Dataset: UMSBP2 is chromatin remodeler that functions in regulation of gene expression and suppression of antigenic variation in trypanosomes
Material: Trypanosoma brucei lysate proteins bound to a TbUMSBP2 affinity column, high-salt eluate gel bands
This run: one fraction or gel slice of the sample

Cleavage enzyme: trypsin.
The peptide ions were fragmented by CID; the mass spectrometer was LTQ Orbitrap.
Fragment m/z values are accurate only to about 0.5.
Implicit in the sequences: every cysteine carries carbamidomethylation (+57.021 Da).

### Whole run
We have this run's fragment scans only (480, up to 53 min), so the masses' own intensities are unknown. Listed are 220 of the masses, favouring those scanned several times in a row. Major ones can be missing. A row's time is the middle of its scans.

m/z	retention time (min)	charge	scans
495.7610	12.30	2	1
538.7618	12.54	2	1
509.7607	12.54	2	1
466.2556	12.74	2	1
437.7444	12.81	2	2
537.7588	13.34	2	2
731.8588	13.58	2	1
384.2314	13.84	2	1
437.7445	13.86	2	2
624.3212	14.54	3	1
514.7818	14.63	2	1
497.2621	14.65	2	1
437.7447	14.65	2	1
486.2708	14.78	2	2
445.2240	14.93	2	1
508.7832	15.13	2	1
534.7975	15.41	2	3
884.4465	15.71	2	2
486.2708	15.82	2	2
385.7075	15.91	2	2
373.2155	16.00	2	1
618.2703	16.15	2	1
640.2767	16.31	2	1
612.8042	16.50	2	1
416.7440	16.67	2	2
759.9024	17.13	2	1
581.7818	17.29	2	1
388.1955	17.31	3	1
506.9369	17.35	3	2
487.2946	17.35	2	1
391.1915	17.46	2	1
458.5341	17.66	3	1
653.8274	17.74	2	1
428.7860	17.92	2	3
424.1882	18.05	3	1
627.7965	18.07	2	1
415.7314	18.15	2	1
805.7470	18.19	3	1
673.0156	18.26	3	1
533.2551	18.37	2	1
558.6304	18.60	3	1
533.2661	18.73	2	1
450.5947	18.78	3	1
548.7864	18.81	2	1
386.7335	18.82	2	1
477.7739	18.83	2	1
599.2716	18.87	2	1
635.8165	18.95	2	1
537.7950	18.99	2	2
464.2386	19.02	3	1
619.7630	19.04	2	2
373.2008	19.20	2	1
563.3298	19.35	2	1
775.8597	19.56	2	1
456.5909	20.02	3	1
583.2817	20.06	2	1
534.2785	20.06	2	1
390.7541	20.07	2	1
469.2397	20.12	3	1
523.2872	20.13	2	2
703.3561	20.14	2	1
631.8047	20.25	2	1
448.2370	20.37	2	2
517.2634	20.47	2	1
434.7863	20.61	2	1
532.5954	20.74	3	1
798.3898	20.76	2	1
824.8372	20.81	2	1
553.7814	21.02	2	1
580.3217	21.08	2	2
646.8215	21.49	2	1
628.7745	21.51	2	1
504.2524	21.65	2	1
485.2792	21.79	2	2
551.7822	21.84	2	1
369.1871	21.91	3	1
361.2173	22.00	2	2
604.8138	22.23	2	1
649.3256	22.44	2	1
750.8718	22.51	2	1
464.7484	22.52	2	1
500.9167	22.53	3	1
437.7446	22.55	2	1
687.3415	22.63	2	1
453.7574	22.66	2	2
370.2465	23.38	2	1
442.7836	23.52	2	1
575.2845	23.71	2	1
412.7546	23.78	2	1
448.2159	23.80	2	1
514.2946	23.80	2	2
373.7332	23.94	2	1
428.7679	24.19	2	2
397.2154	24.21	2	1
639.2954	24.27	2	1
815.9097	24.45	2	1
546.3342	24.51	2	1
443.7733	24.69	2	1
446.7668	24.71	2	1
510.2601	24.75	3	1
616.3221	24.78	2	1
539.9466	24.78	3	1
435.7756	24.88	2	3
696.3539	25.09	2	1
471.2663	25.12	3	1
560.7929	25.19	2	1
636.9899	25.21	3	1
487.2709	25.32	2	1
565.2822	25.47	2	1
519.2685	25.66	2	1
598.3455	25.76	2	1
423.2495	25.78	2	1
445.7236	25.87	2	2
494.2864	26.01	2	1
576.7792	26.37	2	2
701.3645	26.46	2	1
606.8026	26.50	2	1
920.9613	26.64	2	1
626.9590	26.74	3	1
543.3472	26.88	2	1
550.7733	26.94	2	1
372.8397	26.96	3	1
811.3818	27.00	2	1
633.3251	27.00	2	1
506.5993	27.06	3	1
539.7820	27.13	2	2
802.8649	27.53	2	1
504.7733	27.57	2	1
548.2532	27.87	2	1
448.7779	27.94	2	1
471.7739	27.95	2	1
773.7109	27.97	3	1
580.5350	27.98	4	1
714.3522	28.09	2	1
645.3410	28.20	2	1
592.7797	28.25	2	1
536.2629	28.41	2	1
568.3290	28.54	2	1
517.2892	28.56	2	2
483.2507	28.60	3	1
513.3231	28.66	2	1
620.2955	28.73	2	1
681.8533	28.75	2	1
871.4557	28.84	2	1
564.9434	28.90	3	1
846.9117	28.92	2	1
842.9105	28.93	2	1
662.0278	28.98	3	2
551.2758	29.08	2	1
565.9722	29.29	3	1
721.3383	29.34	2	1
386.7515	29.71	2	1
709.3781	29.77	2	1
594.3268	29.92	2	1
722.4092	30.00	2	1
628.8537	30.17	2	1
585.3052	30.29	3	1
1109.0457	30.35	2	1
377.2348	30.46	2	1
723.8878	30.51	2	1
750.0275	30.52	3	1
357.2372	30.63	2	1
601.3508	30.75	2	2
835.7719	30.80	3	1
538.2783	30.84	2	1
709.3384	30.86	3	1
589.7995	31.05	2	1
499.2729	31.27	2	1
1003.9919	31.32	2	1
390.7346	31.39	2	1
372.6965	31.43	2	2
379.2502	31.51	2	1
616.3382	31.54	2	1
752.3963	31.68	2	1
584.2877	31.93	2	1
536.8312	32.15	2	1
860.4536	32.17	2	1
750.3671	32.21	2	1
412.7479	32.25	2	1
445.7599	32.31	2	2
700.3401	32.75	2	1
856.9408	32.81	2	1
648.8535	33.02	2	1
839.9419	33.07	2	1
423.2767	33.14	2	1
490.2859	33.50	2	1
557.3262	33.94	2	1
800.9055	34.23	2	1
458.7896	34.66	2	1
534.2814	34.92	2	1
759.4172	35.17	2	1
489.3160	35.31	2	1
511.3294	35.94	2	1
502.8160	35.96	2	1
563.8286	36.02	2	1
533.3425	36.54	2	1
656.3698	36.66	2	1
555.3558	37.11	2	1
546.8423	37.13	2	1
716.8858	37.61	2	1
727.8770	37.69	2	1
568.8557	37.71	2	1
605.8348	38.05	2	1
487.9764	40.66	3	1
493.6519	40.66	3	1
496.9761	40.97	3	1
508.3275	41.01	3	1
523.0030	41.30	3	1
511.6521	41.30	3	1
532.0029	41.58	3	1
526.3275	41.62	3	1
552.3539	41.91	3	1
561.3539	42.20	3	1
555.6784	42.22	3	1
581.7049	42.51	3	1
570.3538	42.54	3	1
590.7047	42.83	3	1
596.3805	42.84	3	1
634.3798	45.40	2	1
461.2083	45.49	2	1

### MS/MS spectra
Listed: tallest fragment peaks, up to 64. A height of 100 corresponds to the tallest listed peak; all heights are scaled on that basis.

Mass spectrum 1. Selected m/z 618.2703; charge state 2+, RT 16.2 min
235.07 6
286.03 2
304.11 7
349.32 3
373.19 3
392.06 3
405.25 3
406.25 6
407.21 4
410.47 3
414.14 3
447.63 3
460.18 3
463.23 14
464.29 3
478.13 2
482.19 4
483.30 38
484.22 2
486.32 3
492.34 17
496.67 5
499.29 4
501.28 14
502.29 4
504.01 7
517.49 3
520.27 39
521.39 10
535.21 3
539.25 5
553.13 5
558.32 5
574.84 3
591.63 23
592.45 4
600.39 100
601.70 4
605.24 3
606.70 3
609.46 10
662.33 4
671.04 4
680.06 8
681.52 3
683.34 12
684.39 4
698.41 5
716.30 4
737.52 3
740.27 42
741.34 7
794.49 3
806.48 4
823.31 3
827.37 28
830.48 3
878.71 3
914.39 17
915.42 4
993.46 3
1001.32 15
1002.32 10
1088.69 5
Sequences that fit:
1) FSSSSGYGGGSSR [confident, 99%]
From: Keratin, type I cytoskeletal 9 (KRT9, P35527, Homo sapiens) (or a close relative), a common contaminant
Annotation:
235.07  b_2
304.11  b_3-H2O
349.32  y_3
406.25  y_4
463.23  y_5
464.29  y_5 13C
478.13  b_5-H2O
492.34  y_11-H2O²⁺
501.28  y_11²⁺
520.27  y_6
521.39  y_6 13C
535.21  b_6-H2O
609.46  parent-H2O²⁺
683.34  y_7
684.39  y_7 13C
716.30  b_7
740.27  y_8
741.34  y_8 13C
827.37  y_9
830.48  b_9
914.39  y_10
915.42  y_10 13C
1001.32  y_11
1002.32  y_11 13C

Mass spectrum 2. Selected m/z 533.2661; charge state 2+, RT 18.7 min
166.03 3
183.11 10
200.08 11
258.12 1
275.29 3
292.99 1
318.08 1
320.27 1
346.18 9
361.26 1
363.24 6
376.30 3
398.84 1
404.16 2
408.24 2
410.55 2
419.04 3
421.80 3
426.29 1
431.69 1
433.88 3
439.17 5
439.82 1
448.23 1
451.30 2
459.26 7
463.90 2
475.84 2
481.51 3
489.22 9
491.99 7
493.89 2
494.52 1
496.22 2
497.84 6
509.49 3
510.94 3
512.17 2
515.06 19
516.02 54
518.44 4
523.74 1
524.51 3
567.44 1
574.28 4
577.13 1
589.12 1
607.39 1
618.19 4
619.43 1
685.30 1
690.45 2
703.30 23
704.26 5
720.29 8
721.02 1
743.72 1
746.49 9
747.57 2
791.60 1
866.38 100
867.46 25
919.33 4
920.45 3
Sequences that fit:
1) AQYEDIAQK [confident, 99%]
From: Keratin, type II cytoskeletal 1 (KRT1, P04264, Homo sapiens) (or a close relative), a common contaminant
Annotation:
183.11  b_2-NH3
200.08  b_2
275.29  y_2
346.18  y_3
363.24  b_3
433.88  y_7²⁺
459.26  y_4
489.22  y_8-H2O²⁺ or y_8-NH3²⁺
497.84  y_8²⁺
574.28  y_5
703.30  y_6
704.26  y_6 13C
720.29  b_6
866.38  y_7
867.46  y_7 13C
919.33  b_8

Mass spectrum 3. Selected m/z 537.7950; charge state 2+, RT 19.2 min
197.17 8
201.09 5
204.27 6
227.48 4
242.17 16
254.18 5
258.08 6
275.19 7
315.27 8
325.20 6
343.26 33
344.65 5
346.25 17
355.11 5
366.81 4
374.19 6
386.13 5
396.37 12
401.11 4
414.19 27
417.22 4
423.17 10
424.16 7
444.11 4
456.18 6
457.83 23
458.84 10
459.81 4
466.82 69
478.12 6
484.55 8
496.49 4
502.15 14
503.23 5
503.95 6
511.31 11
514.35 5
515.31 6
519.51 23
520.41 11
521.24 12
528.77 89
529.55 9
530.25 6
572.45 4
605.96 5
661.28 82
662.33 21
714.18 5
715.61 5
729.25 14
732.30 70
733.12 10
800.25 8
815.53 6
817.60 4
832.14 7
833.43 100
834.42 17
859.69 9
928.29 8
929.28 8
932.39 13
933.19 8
Sequences that fit:
1) AAVTADSIAQK [confident, 99%]
From: Pyruvate, phosphate dikinase (Tb11.02.4150, Q385E1)
Annotation:
242.17  b_3
258.08  y_2-NH3
275.19  y_2
315.27  a_4
325.20  b_4-H2O
343.26  b_4
346.25  y_3
414.19  b_5
417.22  y_8²⁺
457.83  y_9-H2O²⁺
466.82  y_9²⁺
502.15  y_10²⁺
511.31  b_6-H2O
528.77  parent-H2O²⁺
661.28  y_6
662.33  y_6 13C
729.25  b_8
732.30  y_7
733.12  y_7 13C
800.25  b_9
833.43  y_8
834.42  y_8 13C
928.29  b_10
932.39  y_9

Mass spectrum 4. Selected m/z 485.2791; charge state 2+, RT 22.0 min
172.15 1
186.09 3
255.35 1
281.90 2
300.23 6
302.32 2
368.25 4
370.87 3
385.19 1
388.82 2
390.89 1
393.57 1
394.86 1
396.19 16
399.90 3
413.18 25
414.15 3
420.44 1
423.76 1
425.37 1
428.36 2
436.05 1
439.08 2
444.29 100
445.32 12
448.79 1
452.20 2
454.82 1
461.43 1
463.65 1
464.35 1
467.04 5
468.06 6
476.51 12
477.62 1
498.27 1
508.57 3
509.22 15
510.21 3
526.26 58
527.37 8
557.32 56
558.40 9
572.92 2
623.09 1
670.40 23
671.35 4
Sequences that fit:
1) GGGQIIPTAR [confident, 99%]
From: Elongation factor 2 (Tb10.70.2650, Q38BE4)
Annotation:
300.23  b_4
396.19  b_5-NH3
399.90  y_7²⁺
413.18  b_5
414.15  b_5 13C
428.36  y_8²⁺
444.29  y_4
445.32  y_4 13C
476.51  parent-H2O²⁺
509.22  b_6-NH3
510.21  b_6-NH3 13C
526.26  b_6
527.37  b_6 13C
557.32  y_5
558.40  y_5 13C
670.40  y_6
671.35  y_6 13C

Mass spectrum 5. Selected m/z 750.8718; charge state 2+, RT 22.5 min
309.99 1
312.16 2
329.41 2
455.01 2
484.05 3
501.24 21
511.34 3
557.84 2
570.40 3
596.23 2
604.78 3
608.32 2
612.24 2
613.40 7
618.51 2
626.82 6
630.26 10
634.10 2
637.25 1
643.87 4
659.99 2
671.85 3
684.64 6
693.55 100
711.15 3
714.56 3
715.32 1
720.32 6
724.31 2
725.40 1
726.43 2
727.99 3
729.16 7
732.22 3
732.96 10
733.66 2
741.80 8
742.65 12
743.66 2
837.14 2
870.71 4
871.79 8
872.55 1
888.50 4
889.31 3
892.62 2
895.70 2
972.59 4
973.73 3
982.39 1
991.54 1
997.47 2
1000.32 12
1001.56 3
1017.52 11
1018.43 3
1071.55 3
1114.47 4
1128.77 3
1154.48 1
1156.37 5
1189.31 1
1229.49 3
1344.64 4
Sequences that fit:
1) DVLREEEEATGPR [confident, 99%]
From: Microtubule-associated protein 2 (Tb10.v4.0052, Q4FKN8)
Annotation:
329.41  y_3
501.24  y_5
612.24  y_6-H2O
630.26  y_6
643.87  y_11²⁺
693.55  y_12²⁺
724.31  b_6-H2O
741.80  parent-H2O²⁺
888.50  y_8
972.59  a_8
1000.32  b_8 or y_9-NH3
1017.52  y_9
1018.43  y_9 13C
1071.55  b_9
1229.49  b_11

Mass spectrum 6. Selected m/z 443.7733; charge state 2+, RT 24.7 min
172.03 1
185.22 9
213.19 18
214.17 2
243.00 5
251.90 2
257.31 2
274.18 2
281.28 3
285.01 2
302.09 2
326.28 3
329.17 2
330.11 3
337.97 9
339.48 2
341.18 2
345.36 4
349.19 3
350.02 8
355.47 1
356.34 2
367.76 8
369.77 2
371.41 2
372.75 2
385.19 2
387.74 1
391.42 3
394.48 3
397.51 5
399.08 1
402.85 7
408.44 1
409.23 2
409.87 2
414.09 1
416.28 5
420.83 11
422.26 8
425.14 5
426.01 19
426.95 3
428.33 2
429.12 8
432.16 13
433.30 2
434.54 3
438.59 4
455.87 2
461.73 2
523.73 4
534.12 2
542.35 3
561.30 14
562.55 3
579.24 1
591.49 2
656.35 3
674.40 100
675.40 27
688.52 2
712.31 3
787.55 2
Sequences that fit:
1) VLLESAVR [confident, 99%]
From: Aconitate hydratase (Tb10.61.2880, Q388J9)
Annotation:
185.22  a_2
213.19  b_2
274.18  y_2
326.28  b_3
337.97  y_6²⁺
345.36  y_3
432.16  y_4
433.30  y_4 13C
542.35  b_5
561.30  y_5
656.35  y_6-H2O
674.40  y_6
675.40  y_6 13C
712.31  b_7
787.55  y_7

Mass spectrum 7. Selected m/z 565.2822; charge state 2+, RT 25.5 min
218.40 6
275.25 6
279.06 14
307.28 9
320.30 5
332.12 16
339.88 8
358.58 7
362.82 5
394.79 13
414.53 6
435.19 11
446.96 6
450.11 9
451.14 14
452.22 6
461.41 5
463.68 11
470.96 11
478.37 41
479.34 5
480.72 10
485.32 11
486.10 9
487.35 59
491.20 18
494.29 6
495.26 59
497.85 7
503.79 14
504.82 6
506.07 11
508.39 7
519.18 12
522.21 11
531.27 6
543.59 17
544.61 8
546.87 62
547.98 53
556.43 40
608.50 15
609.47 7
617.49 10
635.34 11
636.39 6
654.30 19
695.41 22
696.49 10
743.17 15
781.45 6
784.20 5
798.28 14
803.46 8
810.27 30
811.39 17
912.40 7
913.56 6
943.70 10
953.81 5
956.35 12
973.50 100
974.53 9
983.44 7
Sequences that fit:
1) GVYDSIYNAK [confident, 99%]
From: Retrotransposon hot spot (RHS) protein, putative retrotransposon hot spot protein 4 (RHS4), putative (TB927.1.120, Q8IFI8)
Annotation:
320.30  b_3
332.12  y_3
435.19  b_4
478.37  y_8-H2O²⁺ or y_4-NH3
487.35  y_8²⁺
494.29  a_5
495.26  y_4
522.21  b_5
556.43  parent-H2O²⁺
608.50  y_5
609.47  y_5 13C
635.34  b_6
695.41  y_6
696.49  y_6 13C
798.28  b_7
810.27  y_7
811.39  y_7 13C
912.40  b_8
956.35  y_8-NH3
973.50  y_8
974.53  y_8 13C
983.44  b_9

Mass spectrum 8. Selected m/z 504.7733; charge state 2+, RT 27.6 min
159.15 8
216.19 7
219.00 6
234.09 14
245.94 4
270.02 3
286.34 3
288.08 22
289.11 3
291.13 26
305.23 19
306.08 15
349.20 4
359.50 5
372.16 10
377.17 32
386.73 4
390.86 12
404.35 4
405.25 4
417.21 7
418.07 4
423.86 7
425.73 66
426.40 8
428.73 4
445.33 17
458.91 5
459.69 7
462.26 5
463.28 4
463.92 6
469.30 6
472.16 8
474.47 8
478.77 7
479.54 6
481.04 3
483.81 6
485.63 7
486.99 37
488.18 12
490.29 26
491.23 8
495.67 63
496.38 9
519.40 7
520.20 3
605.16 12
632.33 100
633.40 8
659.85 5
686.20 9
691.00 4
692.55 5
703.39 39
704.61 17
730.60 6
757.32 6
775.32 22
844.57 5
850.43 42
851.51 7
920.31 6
Sequences that fit:
1) ASFALDVASK [confident, 99%]
From: Aminopeptidase (Tb11.02.1070, Q386F5)
Annotation:
159.15  b_2
216.19  y_2-H2O
234.09  y_2
288.08  b_3-H2O or y_3-NH3
305.23  y_3
306.08  b_3
349.20  a_4
377.17  b_4
404.35  y_4
425.73  y_8²⁺
462.26  a_5
469.30  y_9²⁺
472.16  b_5-H2O
490.29  b_5
491.23  b_5 13C
495.67  parent-H2O²⁺
605.16  b_6
632.33  y_6
633.40  y_6 13C
703.39  y_7
757.32  b_8-H2O
775.32  b_8
850.43  y_8
851.51  y_8 13C

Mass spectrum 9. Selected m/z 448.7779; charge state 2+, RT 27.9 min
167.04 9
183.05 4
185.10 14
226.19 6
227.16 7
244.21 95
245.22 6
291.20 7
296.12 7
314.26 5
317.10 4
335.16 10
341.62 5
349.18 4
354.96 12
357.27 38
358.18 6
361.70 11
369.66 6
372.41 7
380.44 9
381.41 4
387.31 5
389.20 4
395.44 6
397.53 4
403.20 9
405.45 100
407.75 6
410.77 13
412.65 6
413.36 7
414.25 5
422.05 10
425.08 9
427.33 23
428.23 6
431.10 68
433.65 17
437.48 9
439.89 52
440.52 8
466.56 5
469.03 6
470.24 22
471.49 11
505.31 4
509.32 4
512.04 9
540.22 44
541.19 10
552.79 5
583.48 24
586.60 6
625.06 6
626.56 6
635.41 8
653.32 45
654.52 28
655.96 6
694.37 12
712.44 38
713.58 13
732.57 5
Sequences that fit:
1) SPEILIPK [confident, 99%]
From: Argonaute-like protein (Tb10.406.0020, Q389P5)
Annotation:
167.04  b_2-H2O
185.10  b_2
226.19  y_2-H2O
244.21  y_2
296.12  b_3-H2O
314.26  b_3
357.27  y_3
358.18  y_3 13C
405.45  y_7²⁺
427.33  b_4
428.23  b_4 13C
439.89  parent-H2O²⁺
470.24  y_4
540.22  b_5
541.19  b_5 13C
583.48  y_5
635.41  b_6-H2O
653.32  b_6
694.37  y_6-H2O
712.44  y_6
713.58  y_6 13C
732.57  b_7-H2O

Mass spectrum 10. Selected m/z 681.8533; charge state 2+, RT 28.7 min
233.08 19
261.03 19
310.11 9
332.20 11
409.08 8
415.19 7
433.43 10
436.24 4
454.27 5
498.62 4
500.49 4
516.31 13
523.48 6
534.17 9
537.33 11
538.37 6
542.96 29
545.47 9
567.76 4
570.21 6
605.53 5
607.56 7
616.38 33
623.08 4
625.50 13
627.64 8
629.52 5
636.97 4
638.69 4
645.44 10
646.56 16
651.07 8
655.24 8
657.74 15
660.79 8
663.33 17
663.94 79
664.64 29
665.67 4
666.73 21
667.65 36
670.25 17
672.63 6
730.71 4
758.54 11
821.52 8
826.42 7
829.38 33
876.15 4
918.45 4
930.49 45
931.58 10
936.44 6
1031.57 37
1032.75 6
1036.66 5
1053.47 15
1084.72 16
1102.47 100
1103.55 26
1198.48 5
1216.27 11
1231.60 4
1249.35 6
Sequences that fit:
1) IFATTEYQVYK [confident, 99%]
From: Retrotransposon hot spot (RHS) protein, putative (3B10.190, Q584M7)
Annotation:
233.08  a_2
261.03  b_2
310.11  y_2
332.20  b_3
409.08  y_3
516.31  b_5-H2O or y_8²⁺
534.17  b_5
537.33  y_4
542.96  y_9-H2O²⁺
616.38  y_10-H2O²⁺
625.50  y_10²⁺
663.33  b_6
826.42  b_7
829.38  y_6
930.49  y_7
931.58  y_7 13C
936.44  b_8-H2O
1031.57  y_8
1032.75  y_8 13C
1053.47  b_9
1102.47  y_9
1103.55  y_9 13C
1198.48  b_10-H2O
1231.60  y_10-H2O

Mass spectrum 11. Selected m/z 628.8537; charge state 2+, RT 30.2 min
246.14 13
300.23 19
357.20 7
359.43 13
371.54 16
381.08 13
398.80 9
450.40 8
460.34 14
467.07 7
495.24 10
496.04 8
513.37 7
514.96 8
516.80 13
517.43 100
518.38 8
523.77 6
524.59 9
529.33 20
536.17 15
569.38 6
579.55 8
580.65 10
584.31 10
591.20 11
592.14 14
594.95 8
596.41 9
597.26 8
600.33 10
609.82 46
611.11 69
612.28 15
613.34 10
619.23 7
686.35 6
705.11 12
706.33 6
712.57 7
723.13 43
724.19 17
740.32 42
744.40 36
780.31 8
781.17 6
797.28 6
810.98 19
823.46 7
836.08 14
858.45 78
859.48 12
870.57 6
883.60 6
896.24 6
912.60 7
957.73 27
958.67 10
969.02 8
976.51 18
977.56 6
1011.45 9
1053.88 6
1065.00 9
Sequences that fit:
1) ADLVNNLGTIAR [confident, 99%]
From: Heat shock protein 83 (HSP83, P12861)
Annotation:
246.14  y_2
300.23  b_3
359.43  y_3
460.34  y_4
495.24  b_5-H2O
513.37  b_5
517.43  y_5
518.38  y_5 13C
536.17  y_10²⁺
740.32  b_7
744.40  y_7
797.28  b_8
858.45  y_8
859.48  y_8 13C
870.57  a_9
957.73  y_9
958.67  y_9 13C
1011.45  b_10

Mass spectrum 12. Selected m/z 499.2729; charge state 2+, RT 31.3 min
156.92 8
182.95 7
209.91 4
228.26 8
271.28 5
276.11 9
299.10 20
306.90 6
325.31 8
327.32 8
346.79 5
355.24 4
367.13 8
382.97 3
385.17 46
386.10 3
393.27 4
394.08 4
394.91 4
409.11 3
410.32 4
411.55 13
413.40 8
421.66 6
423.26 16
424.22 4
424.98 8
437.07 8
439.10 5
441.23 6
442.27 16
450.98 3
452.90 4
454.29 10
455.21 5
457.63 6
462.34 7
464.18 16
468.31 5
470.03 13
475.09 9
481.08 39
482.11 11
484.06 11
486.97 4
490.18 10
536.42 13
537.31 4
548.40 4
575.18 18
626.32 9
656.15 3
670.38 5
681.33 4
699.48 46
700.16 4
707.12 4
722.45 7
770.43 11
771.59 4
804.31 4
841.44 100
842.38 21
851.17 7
Sequences that fit:
1) GVAAYIFEK [confident, 99%]
From: Retrotransposon hot spot (RHS) protein, putative (3B10.75, Q584N4)
Annotation:
156.92  b_2
228.26  b_3
276.11  y_2
299.10  b_4
423.26  y_3
424.22  y_3 13C
462.34  b_5
490.18  parent-H2O²⁺
536.42  y_4
537.31  y_4 13C
575.18  b_6
681.33  y_5-H2O
699.48  y_5
722.45  b_7
770.43  y_6
771.59  y_6 13C
841.44  y_7
842.38  y_7 13C

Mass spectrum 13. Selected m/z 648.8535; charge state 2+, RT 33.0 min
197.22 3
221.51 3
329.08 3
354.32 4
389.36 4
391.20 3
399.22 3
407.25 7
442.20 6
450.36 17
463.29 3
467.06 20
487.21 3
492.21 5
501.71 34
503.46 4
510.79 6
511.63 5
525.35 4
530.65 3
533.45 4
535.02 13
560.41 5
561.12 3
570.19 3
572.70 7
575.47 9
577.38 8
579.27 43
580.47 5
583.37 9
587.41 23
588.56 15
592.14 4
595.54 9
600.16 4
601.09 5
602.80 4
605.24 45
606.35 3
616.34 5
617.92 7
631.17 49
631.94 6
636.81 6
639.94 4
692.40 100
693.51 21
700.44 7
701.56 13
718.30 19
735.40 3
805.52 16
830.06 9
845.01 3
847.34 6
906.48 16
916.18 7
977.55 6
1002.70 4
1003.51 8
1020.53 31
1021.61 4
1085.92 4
Sequences that fit:
1) IYNTLIEFQR [confident, 99%]
From: threonine--tRNA ligase (Tb05.28F8.150, Q57W54)
Annotation:
391.20  b_3
450.36  y_3
492.21  b_4
501.71  y_8-H2O²⁺
510.79  y_8²⁺
579.27  y_4
580.47  y_4 13C
583.37  y_9-H2O²⁺
587.41  b_5-H2O
605.24  b_5
606.35  b_5 13C
692.40  y_5
693.51  y_5 13C
700.44  b_6-H2O
701.56  b_6-NH3
718.30  b_6
805.52  y_6
847.34  b_7
906.48  y_7
977.55  b_8-NH3
1003.51  y_8-NH3
1020.53  y_8
1021.61  y_8 13C

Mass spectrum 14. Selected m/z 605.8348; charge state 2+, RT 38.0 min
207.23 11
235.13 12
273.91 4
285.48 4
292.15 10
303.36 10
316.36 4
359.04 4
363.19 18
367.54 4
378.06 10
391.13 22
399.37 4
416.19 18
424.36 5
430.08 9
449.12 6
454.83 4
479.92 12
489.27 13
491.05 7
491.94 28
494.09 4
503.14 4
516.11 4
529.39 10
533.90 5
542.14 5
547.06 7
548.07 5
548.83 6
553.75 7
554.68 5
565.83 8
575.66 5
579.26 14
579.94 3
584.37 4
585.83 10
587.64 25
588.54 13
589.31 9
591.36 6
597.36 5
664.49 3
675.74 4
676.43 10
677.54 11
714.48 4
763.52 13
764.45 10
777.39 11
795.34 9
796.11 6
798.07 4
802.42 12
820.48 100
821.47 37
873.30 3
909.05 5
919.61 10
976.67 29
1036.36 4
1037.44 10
Sequences that fit:
1) SFGVGSFLLQR [confident, 99%]
From: Retrotransposon hot spot (RHS) protein, putative (3B10.155, Q584M9)
Annotation:
207.23  a_2
235.13  b_2
292.15  b_3
303.36  y_2
363.19  a_4
391.13  b_4
399.37  y_3-NH3
416.19  y_3
430.08  b_5-H2O
529.39  y_4
676.43  y_5
763.52  y_6
777.39  b_8-H2O
795.34  b_8
802.42  y_7-H2O
820.48  y_7
821.47  y_7 13C
919.61  y_8
976.67  y_9

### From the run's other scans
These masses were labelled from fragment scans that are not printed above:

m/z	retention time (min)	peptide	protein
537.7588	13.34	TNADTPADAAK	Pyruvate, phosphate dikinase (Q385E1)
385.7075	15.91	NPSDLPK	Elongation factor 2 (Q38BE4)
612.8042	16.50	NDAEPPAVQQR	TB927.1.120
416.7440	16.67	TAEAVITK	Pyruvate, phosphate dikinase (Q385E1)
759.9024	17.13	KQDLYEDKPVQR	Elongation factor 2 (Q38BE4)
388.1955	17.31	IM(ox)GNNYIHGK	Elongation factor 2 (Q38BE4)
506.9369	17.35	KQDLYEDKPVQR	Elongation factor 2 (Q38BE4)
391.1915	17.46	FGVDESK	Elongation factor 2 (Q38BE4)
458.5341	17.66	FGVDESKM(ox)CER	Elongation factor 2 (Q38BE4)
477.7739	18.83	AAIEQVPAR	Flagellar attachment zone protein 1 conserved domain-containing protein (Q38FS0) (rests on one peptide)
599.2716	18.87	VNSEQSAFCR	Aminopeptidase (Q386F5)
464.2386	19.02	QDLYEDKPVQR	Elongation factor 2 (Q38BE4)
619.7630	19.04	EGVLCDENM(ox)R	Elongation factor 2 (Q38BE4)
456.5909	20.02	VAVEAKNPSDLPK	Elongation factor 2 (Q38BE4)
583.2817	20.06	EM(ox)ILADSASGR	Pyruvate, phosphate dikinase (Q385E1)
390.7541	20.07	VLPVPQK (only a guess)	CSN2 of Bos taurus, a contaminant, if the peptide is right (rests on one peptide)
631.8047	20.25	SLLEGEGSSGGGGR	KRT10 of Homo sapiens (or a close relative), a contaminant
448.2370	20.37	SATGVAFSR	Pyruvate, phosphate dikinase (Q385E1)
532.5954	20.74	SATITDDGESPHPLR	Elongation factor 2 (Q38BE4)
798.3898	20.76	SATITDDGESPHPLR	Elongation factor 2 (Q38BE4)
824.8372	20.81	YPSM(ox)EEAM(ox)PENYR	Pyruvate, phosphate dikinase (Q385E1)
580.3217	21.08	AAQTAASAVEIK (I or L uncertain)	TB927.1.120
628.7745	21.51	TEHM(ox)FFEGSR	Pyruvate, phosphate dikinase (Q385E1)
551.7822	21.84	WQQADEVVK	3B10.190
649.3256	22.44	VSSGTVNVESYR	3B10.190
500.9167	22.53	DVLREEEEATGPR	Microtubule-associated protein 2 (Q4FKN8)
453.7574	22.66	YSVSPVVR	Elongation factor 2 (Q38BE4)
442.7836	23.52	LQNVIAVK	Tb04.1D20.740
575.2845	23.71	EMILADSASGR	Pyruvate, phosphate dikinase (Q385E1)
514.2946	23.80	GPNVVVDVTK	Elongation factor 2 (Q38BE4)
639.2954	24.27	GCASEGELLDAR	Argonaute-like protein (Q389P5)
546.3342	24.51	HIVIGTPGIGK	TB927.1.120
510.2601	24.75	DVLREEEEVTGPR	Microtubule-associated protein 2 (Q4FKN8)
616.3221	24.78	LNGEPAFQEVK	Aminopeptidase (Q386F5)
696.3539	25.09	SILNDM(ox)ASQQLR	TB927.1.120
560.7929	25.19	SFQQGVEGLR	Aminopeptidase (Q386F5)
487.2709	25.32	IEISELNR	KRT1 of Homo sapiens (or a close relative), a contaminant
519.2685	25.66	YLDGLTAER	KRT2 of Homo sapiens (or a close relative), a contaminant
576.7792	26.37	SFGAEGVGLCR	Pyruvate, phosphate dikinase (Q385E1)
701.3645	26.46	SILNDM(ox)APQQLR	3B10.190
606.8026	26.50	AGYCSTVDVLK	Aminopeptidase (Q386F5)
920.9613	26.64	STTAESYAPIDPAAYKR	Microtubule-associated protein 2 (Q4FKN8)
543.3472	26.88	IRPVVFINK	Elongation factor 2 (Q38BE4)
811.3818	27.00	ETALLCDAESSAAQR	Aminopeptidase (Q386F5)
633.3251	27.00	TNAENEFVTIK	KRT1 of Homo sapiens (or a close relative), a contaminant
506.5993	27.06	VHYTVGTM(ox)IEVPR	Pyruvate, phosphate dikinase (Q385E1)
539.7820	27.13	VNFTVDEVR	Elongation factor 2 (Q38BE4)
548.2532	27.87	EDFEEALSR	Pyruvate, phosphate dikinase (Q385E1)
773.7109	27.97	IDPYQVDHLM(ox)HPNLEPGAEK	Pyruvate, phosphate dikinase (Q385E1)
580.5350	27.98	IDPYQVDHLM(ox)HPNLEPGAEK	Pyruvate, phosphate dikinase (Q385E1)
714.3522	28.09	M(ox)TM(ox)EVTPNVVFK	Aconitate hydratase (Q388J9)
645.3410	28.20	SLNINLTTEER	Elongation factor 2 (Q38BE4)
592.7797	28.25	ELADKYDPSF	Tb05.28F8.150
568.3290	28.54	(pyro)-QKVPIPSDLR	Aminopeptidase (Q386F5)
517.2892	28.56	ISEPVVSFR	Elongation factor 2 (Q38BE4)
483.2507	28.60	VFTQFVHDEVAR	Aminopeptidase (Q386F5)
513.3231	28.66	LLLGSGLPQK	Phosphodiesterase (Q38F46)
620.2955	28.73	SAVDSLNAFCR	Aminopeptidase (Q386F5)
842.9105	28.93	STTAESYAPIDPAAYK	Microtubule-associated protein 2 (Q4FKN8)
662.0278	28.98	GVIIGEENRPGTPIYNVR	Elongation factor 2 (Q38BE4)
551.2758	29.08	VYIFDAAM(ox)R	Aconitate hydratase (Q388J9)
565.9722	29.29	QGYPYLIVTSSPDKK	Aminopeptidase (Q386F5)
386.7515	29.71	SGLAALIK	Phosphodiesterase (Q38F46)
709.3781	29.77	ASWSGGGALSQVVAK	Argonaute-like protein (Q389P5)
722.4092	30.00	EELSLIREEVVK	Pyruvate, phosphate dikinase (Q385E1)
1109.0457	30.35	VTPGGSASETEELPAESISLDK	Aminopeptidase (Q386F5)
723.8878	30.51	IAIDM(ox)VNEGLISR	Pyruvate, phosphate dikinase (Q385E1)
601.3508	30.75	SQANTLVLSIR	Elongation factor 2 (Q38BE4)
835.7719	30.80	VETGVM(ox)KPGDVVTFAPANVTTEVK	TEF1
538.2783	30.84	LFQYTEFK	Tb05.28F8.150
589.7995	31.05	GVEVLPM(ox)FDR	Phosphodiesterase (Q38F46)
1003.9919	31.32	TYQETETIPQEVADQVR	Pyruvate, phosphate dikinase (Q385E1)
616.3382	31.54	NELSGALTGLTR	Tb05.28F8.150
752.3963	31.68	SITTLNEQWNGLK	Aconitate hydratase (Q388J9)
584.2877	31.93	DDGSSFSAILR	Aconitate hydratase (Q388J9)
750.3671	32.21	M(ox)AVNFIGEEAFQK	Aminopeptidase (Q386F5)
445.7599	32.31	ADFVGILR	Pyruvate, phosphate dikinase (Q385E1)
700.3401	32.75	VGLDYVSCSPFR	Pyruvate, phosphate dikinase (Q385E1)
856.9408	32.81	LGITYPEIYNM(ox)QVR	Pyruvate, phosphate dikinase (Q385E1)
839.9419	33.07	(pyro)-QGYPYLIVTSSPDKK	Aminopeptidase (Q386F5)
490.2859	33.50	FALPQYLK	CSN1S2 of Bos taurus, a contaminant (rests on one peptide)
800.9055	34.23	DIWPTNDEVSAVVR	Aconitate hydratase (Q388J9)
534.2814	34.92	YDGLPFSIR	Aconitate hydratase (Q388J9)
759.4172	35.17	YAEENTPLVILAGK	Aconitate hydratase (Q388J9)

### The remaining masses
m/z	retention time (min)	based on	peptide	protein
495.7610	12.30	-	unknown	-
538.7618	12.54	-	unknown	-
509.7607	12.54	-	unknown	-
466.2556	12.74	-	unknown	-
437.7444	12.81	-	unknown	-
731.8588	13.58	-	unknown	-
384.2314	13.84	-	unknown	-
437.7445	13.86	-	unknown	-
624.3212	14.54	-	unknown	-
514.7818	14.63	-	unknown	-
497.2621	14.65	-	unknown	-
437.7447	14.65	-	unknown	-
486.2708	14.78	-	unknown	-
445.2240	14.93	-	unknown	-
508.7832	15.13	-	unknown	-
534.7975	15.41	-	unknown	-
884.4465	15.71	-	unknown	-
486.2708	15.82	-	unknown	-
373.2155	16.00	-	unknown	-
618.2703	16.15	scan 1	FSSSSGYGGGSSR	KRT9 of Homo sapiens (or a close relative), a contaminant
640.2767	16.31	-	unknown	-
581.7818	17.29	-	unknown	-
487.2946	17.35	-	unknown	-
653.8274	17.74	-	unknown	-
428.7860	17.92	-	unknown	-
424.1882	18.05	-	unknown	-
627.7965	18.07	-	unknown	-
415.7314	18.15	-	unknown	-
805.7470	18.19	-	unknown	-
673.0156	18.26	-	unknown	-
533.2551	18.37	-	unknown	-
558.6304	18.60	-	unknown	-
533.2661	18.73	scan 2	AQYEDIAQK	KRT1 of Homo sapiens (or a close relative), a contaminant
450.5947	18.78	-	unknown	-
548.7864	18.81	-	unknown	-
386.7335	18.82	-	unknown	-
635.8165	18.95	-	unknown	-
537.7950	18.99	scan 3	AAVTADSIAQK	Pyruvate, phosphate dikinase (Q385E1)
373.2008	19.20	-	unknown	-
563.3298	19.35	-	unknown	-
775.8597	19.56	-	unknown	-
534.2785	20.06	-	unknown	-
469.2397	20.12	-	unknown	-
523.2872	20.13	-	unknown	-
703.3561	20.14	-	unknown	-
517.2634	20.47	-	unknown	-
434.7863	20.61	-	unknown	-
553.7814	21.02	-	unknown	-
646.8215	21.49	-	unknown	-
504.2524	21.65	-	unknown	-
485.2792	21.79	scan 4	GGGQIIPTAR	Elongation factor 2 (Q38BE4)
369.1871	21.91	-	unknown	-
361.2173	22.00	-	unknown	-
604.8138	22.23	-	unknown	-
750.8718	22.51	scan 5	DVLREEEEATGPR	Microtubule-associated protein 2 (Q4FKN8)
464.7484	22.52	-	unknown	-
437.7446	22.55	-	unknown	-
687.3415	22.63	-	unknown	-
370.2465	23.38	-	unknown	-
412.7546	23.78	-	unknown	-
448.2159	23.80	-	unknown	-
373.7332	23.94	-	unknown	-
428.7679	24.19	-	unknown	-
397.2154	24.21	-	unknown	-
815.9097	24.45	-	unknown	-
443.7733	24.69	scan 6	VLLESAVR	Aconitate hydratase (Q388J9)
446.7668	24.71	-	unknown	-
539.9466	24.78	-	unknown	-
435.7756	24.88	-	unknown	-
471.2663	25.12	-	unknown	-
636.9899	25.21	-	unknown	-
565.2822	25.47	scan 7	GVYDSIYNAK	TB927.1.120
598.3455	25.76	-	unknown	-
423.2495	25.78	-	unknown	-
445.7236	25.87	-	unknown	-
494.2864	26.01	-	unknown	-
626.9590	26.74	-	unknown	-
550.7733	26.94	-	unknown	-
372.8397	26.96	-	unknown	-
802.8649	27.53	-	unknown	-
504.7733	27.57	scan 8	ASFALDVASK	Aminopeptidase (Q386F5)
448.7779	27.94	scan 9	SPEILIPK	Argonaute-like protein (Q389P5)
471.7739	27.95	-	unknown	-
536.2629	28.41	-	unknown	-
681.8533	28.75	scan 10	IFATTEYQVYK	3B10.190
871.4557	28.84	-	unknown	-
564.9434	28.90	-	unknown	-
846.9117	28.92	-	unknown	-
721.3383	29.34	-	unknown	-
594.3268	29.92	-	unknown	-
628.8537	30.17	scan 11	ADLVNNLGTIAR	HSP83
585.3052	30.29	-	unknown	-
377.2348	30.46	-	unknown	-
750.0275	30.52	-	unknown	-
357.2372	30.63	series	likely an ethoxylated polymer, in a series with steps of C2H4O	-
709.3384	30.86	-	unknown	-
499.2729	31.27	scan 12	GVAAYIFEK	3B10.75
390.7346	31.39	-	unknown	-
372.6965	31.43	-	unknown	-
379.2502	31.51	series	likely an ethoxylated polymer, in a series with steps of C2H4O	-
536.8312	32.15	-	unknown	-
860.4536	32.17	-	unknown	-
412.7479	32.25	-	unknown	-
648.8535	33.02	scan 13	IYNTLIEFQR	Tb05.28F8.150
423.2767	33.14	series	likely an ethoxylated polymer, in a series with steps of C2H4O	-
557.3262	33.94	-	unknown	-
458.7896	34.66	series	likely an ethoxylated polymer, in a series with steps of C2H4O	-
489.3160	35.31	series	likely an ethoxylated polymer, in a series with steps of C2H4O	-
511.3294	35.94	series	likely an ethoxylated polymer, in a series with steps of C2H4O	-
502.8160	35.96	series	likely an ethoxylated polymer, in a series with steps of C2H4O	-
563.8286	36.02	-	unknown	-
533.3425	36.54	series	likely an ethoxylated polymer, in a series with steps of C2H4O	-
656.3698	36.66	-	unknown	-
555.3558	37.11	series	likely an ethoxylated polymer, in a series with steps of C2H4O	-
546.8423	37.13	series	likely an ethoxylated polymer, in a series with steps of C2H4O	-
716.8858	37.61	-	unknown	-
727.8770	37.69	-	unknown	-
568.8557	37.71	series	likely an ethoxylated polymer, in a series with steps of C2H4O	-
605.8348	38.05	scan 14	SFGVGSFLLQR	3B10.155
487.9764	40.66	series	likely an ethoxylated polymer, in a series with steps of C2H4O	-
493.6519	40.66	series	likely an ethoxylated polymer, in a series with steps of C2H4O	-
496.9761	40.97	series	likely an ethoxylated polymer, in a series with steps of C2H4O	-
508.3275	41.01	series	likely an ethoxylated polymer, in a series with steps of C2H4O	-
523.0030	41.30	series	likely an ethoxylated polymer, in a series with steps of C2H4O	-
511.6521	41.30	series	likely an ethoxylated polymer, in a series with steps of C2H4O	-
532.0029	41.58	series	likely an ethoxylated polymer, in a series with steps of C2H4O	-
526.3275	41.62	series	likely an ethoxylated polymer, in a series with steps of C2H4O	-
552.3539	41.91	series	likely an ethoxylated polymer, in a series with steps of C2H4O	-
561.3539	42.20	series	likely an ethoxylated polymer, in a series with steps of C2H4O	-
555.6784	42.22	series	likely an ethoxylated polymer, in a series with steps of C2H4O	-
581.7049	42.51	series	likely an ethoxylated polymer, in a series with steps of C2H4O	-
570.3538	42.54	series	likely an ethoxylated polymer, in a series with steps of C2H4O	-
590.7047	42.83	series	likely an ethoxylated polymer, in a series with steps of C2H4O	-
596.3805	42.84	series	likely an ethoxylated polymer, in a series with steps of C2H4O	-
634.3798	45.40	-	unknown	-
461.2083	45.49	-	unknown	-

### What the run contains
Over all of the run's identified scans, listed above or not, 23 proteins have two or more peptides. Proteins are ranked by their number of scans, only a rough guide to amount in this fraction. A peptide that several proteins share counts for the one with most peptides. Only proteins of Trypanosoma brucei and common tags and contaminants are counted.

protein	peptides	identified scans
Elongation factor 2 (Tb10.70.2650, Q38BE4)	32	55
Pyruvate, phosphate dikinase (Tb11.02.4150, Q385E1)	23	36
Aminopeptidase (Tb11.02.1070, Q386F5)	19	21
Aconitate hydratase (Tb10.61.2880, Q388J9)	17	19
Retrotransposon hot spot (RHS) protein, putative retrotransposon hot spot protein 4 (RHS4), putative (TB927.1.120, Q8IFI8)	12	13
Keratin, type II cytoskeletal 1 (KRT1, P04264, Homo sapiens), a common contaminant	7	8
Retrotransposon hot spot (RHS) protein, putative (3B10.190, Q584M7)	7	7
threonine--tRNA ligase (Tb05.28F8.150, Q57W54)	7	7
Microtubule-associated protein 2 (Tb10.v4.0052, Q4FKN8)	4	7
Keratin, type I cytoskeletal 9 (KRT9, P35527, Homo sapiens), a common contaminant	5	6
Keratin, type II cytoskeletal 2 epidermal (KRT2, P35908, Homo sapiens), a common contaminant	5	6
Phosphodiesterase (Tb09.160.3590, Q38F46)	4	5
Trypsin (P00761, Sus scrofa), a common contaminant	2	5
Heat shock protein 83 (HSP83, P12861)	4	4
Keratin, type I cytoskeletal 10 (KRT10, P13645, Homo sapiens), a common contaminant	4	4
Argonaute-like protein (Tb10.406.0020, Q389P5)	4	4
Heat shock protein, putative (Tb10.389.0880, Q388X2)	4	4
Cytoskeleton-associated protein CAP5.5, putative (Tb04.1D20.740, Q57XZ9)	3	3
Elongation factor 1-alpha 1 (TEF1, P86934)	2	2
Aminopeptidase (Tb03.48K5.390, Q582Q6)	2	2
Retrotransposon hot spot (RHS) protein, putative (3B10.155, Q584M9)	2	2
Lipophosphoglycan biosynthetic protein, putative (Tb03.28C22.1060, Q57W94)	2	2
Retrotransposon hot spot (RHS) protein, putative (3B10.75, Q584N4)	2	2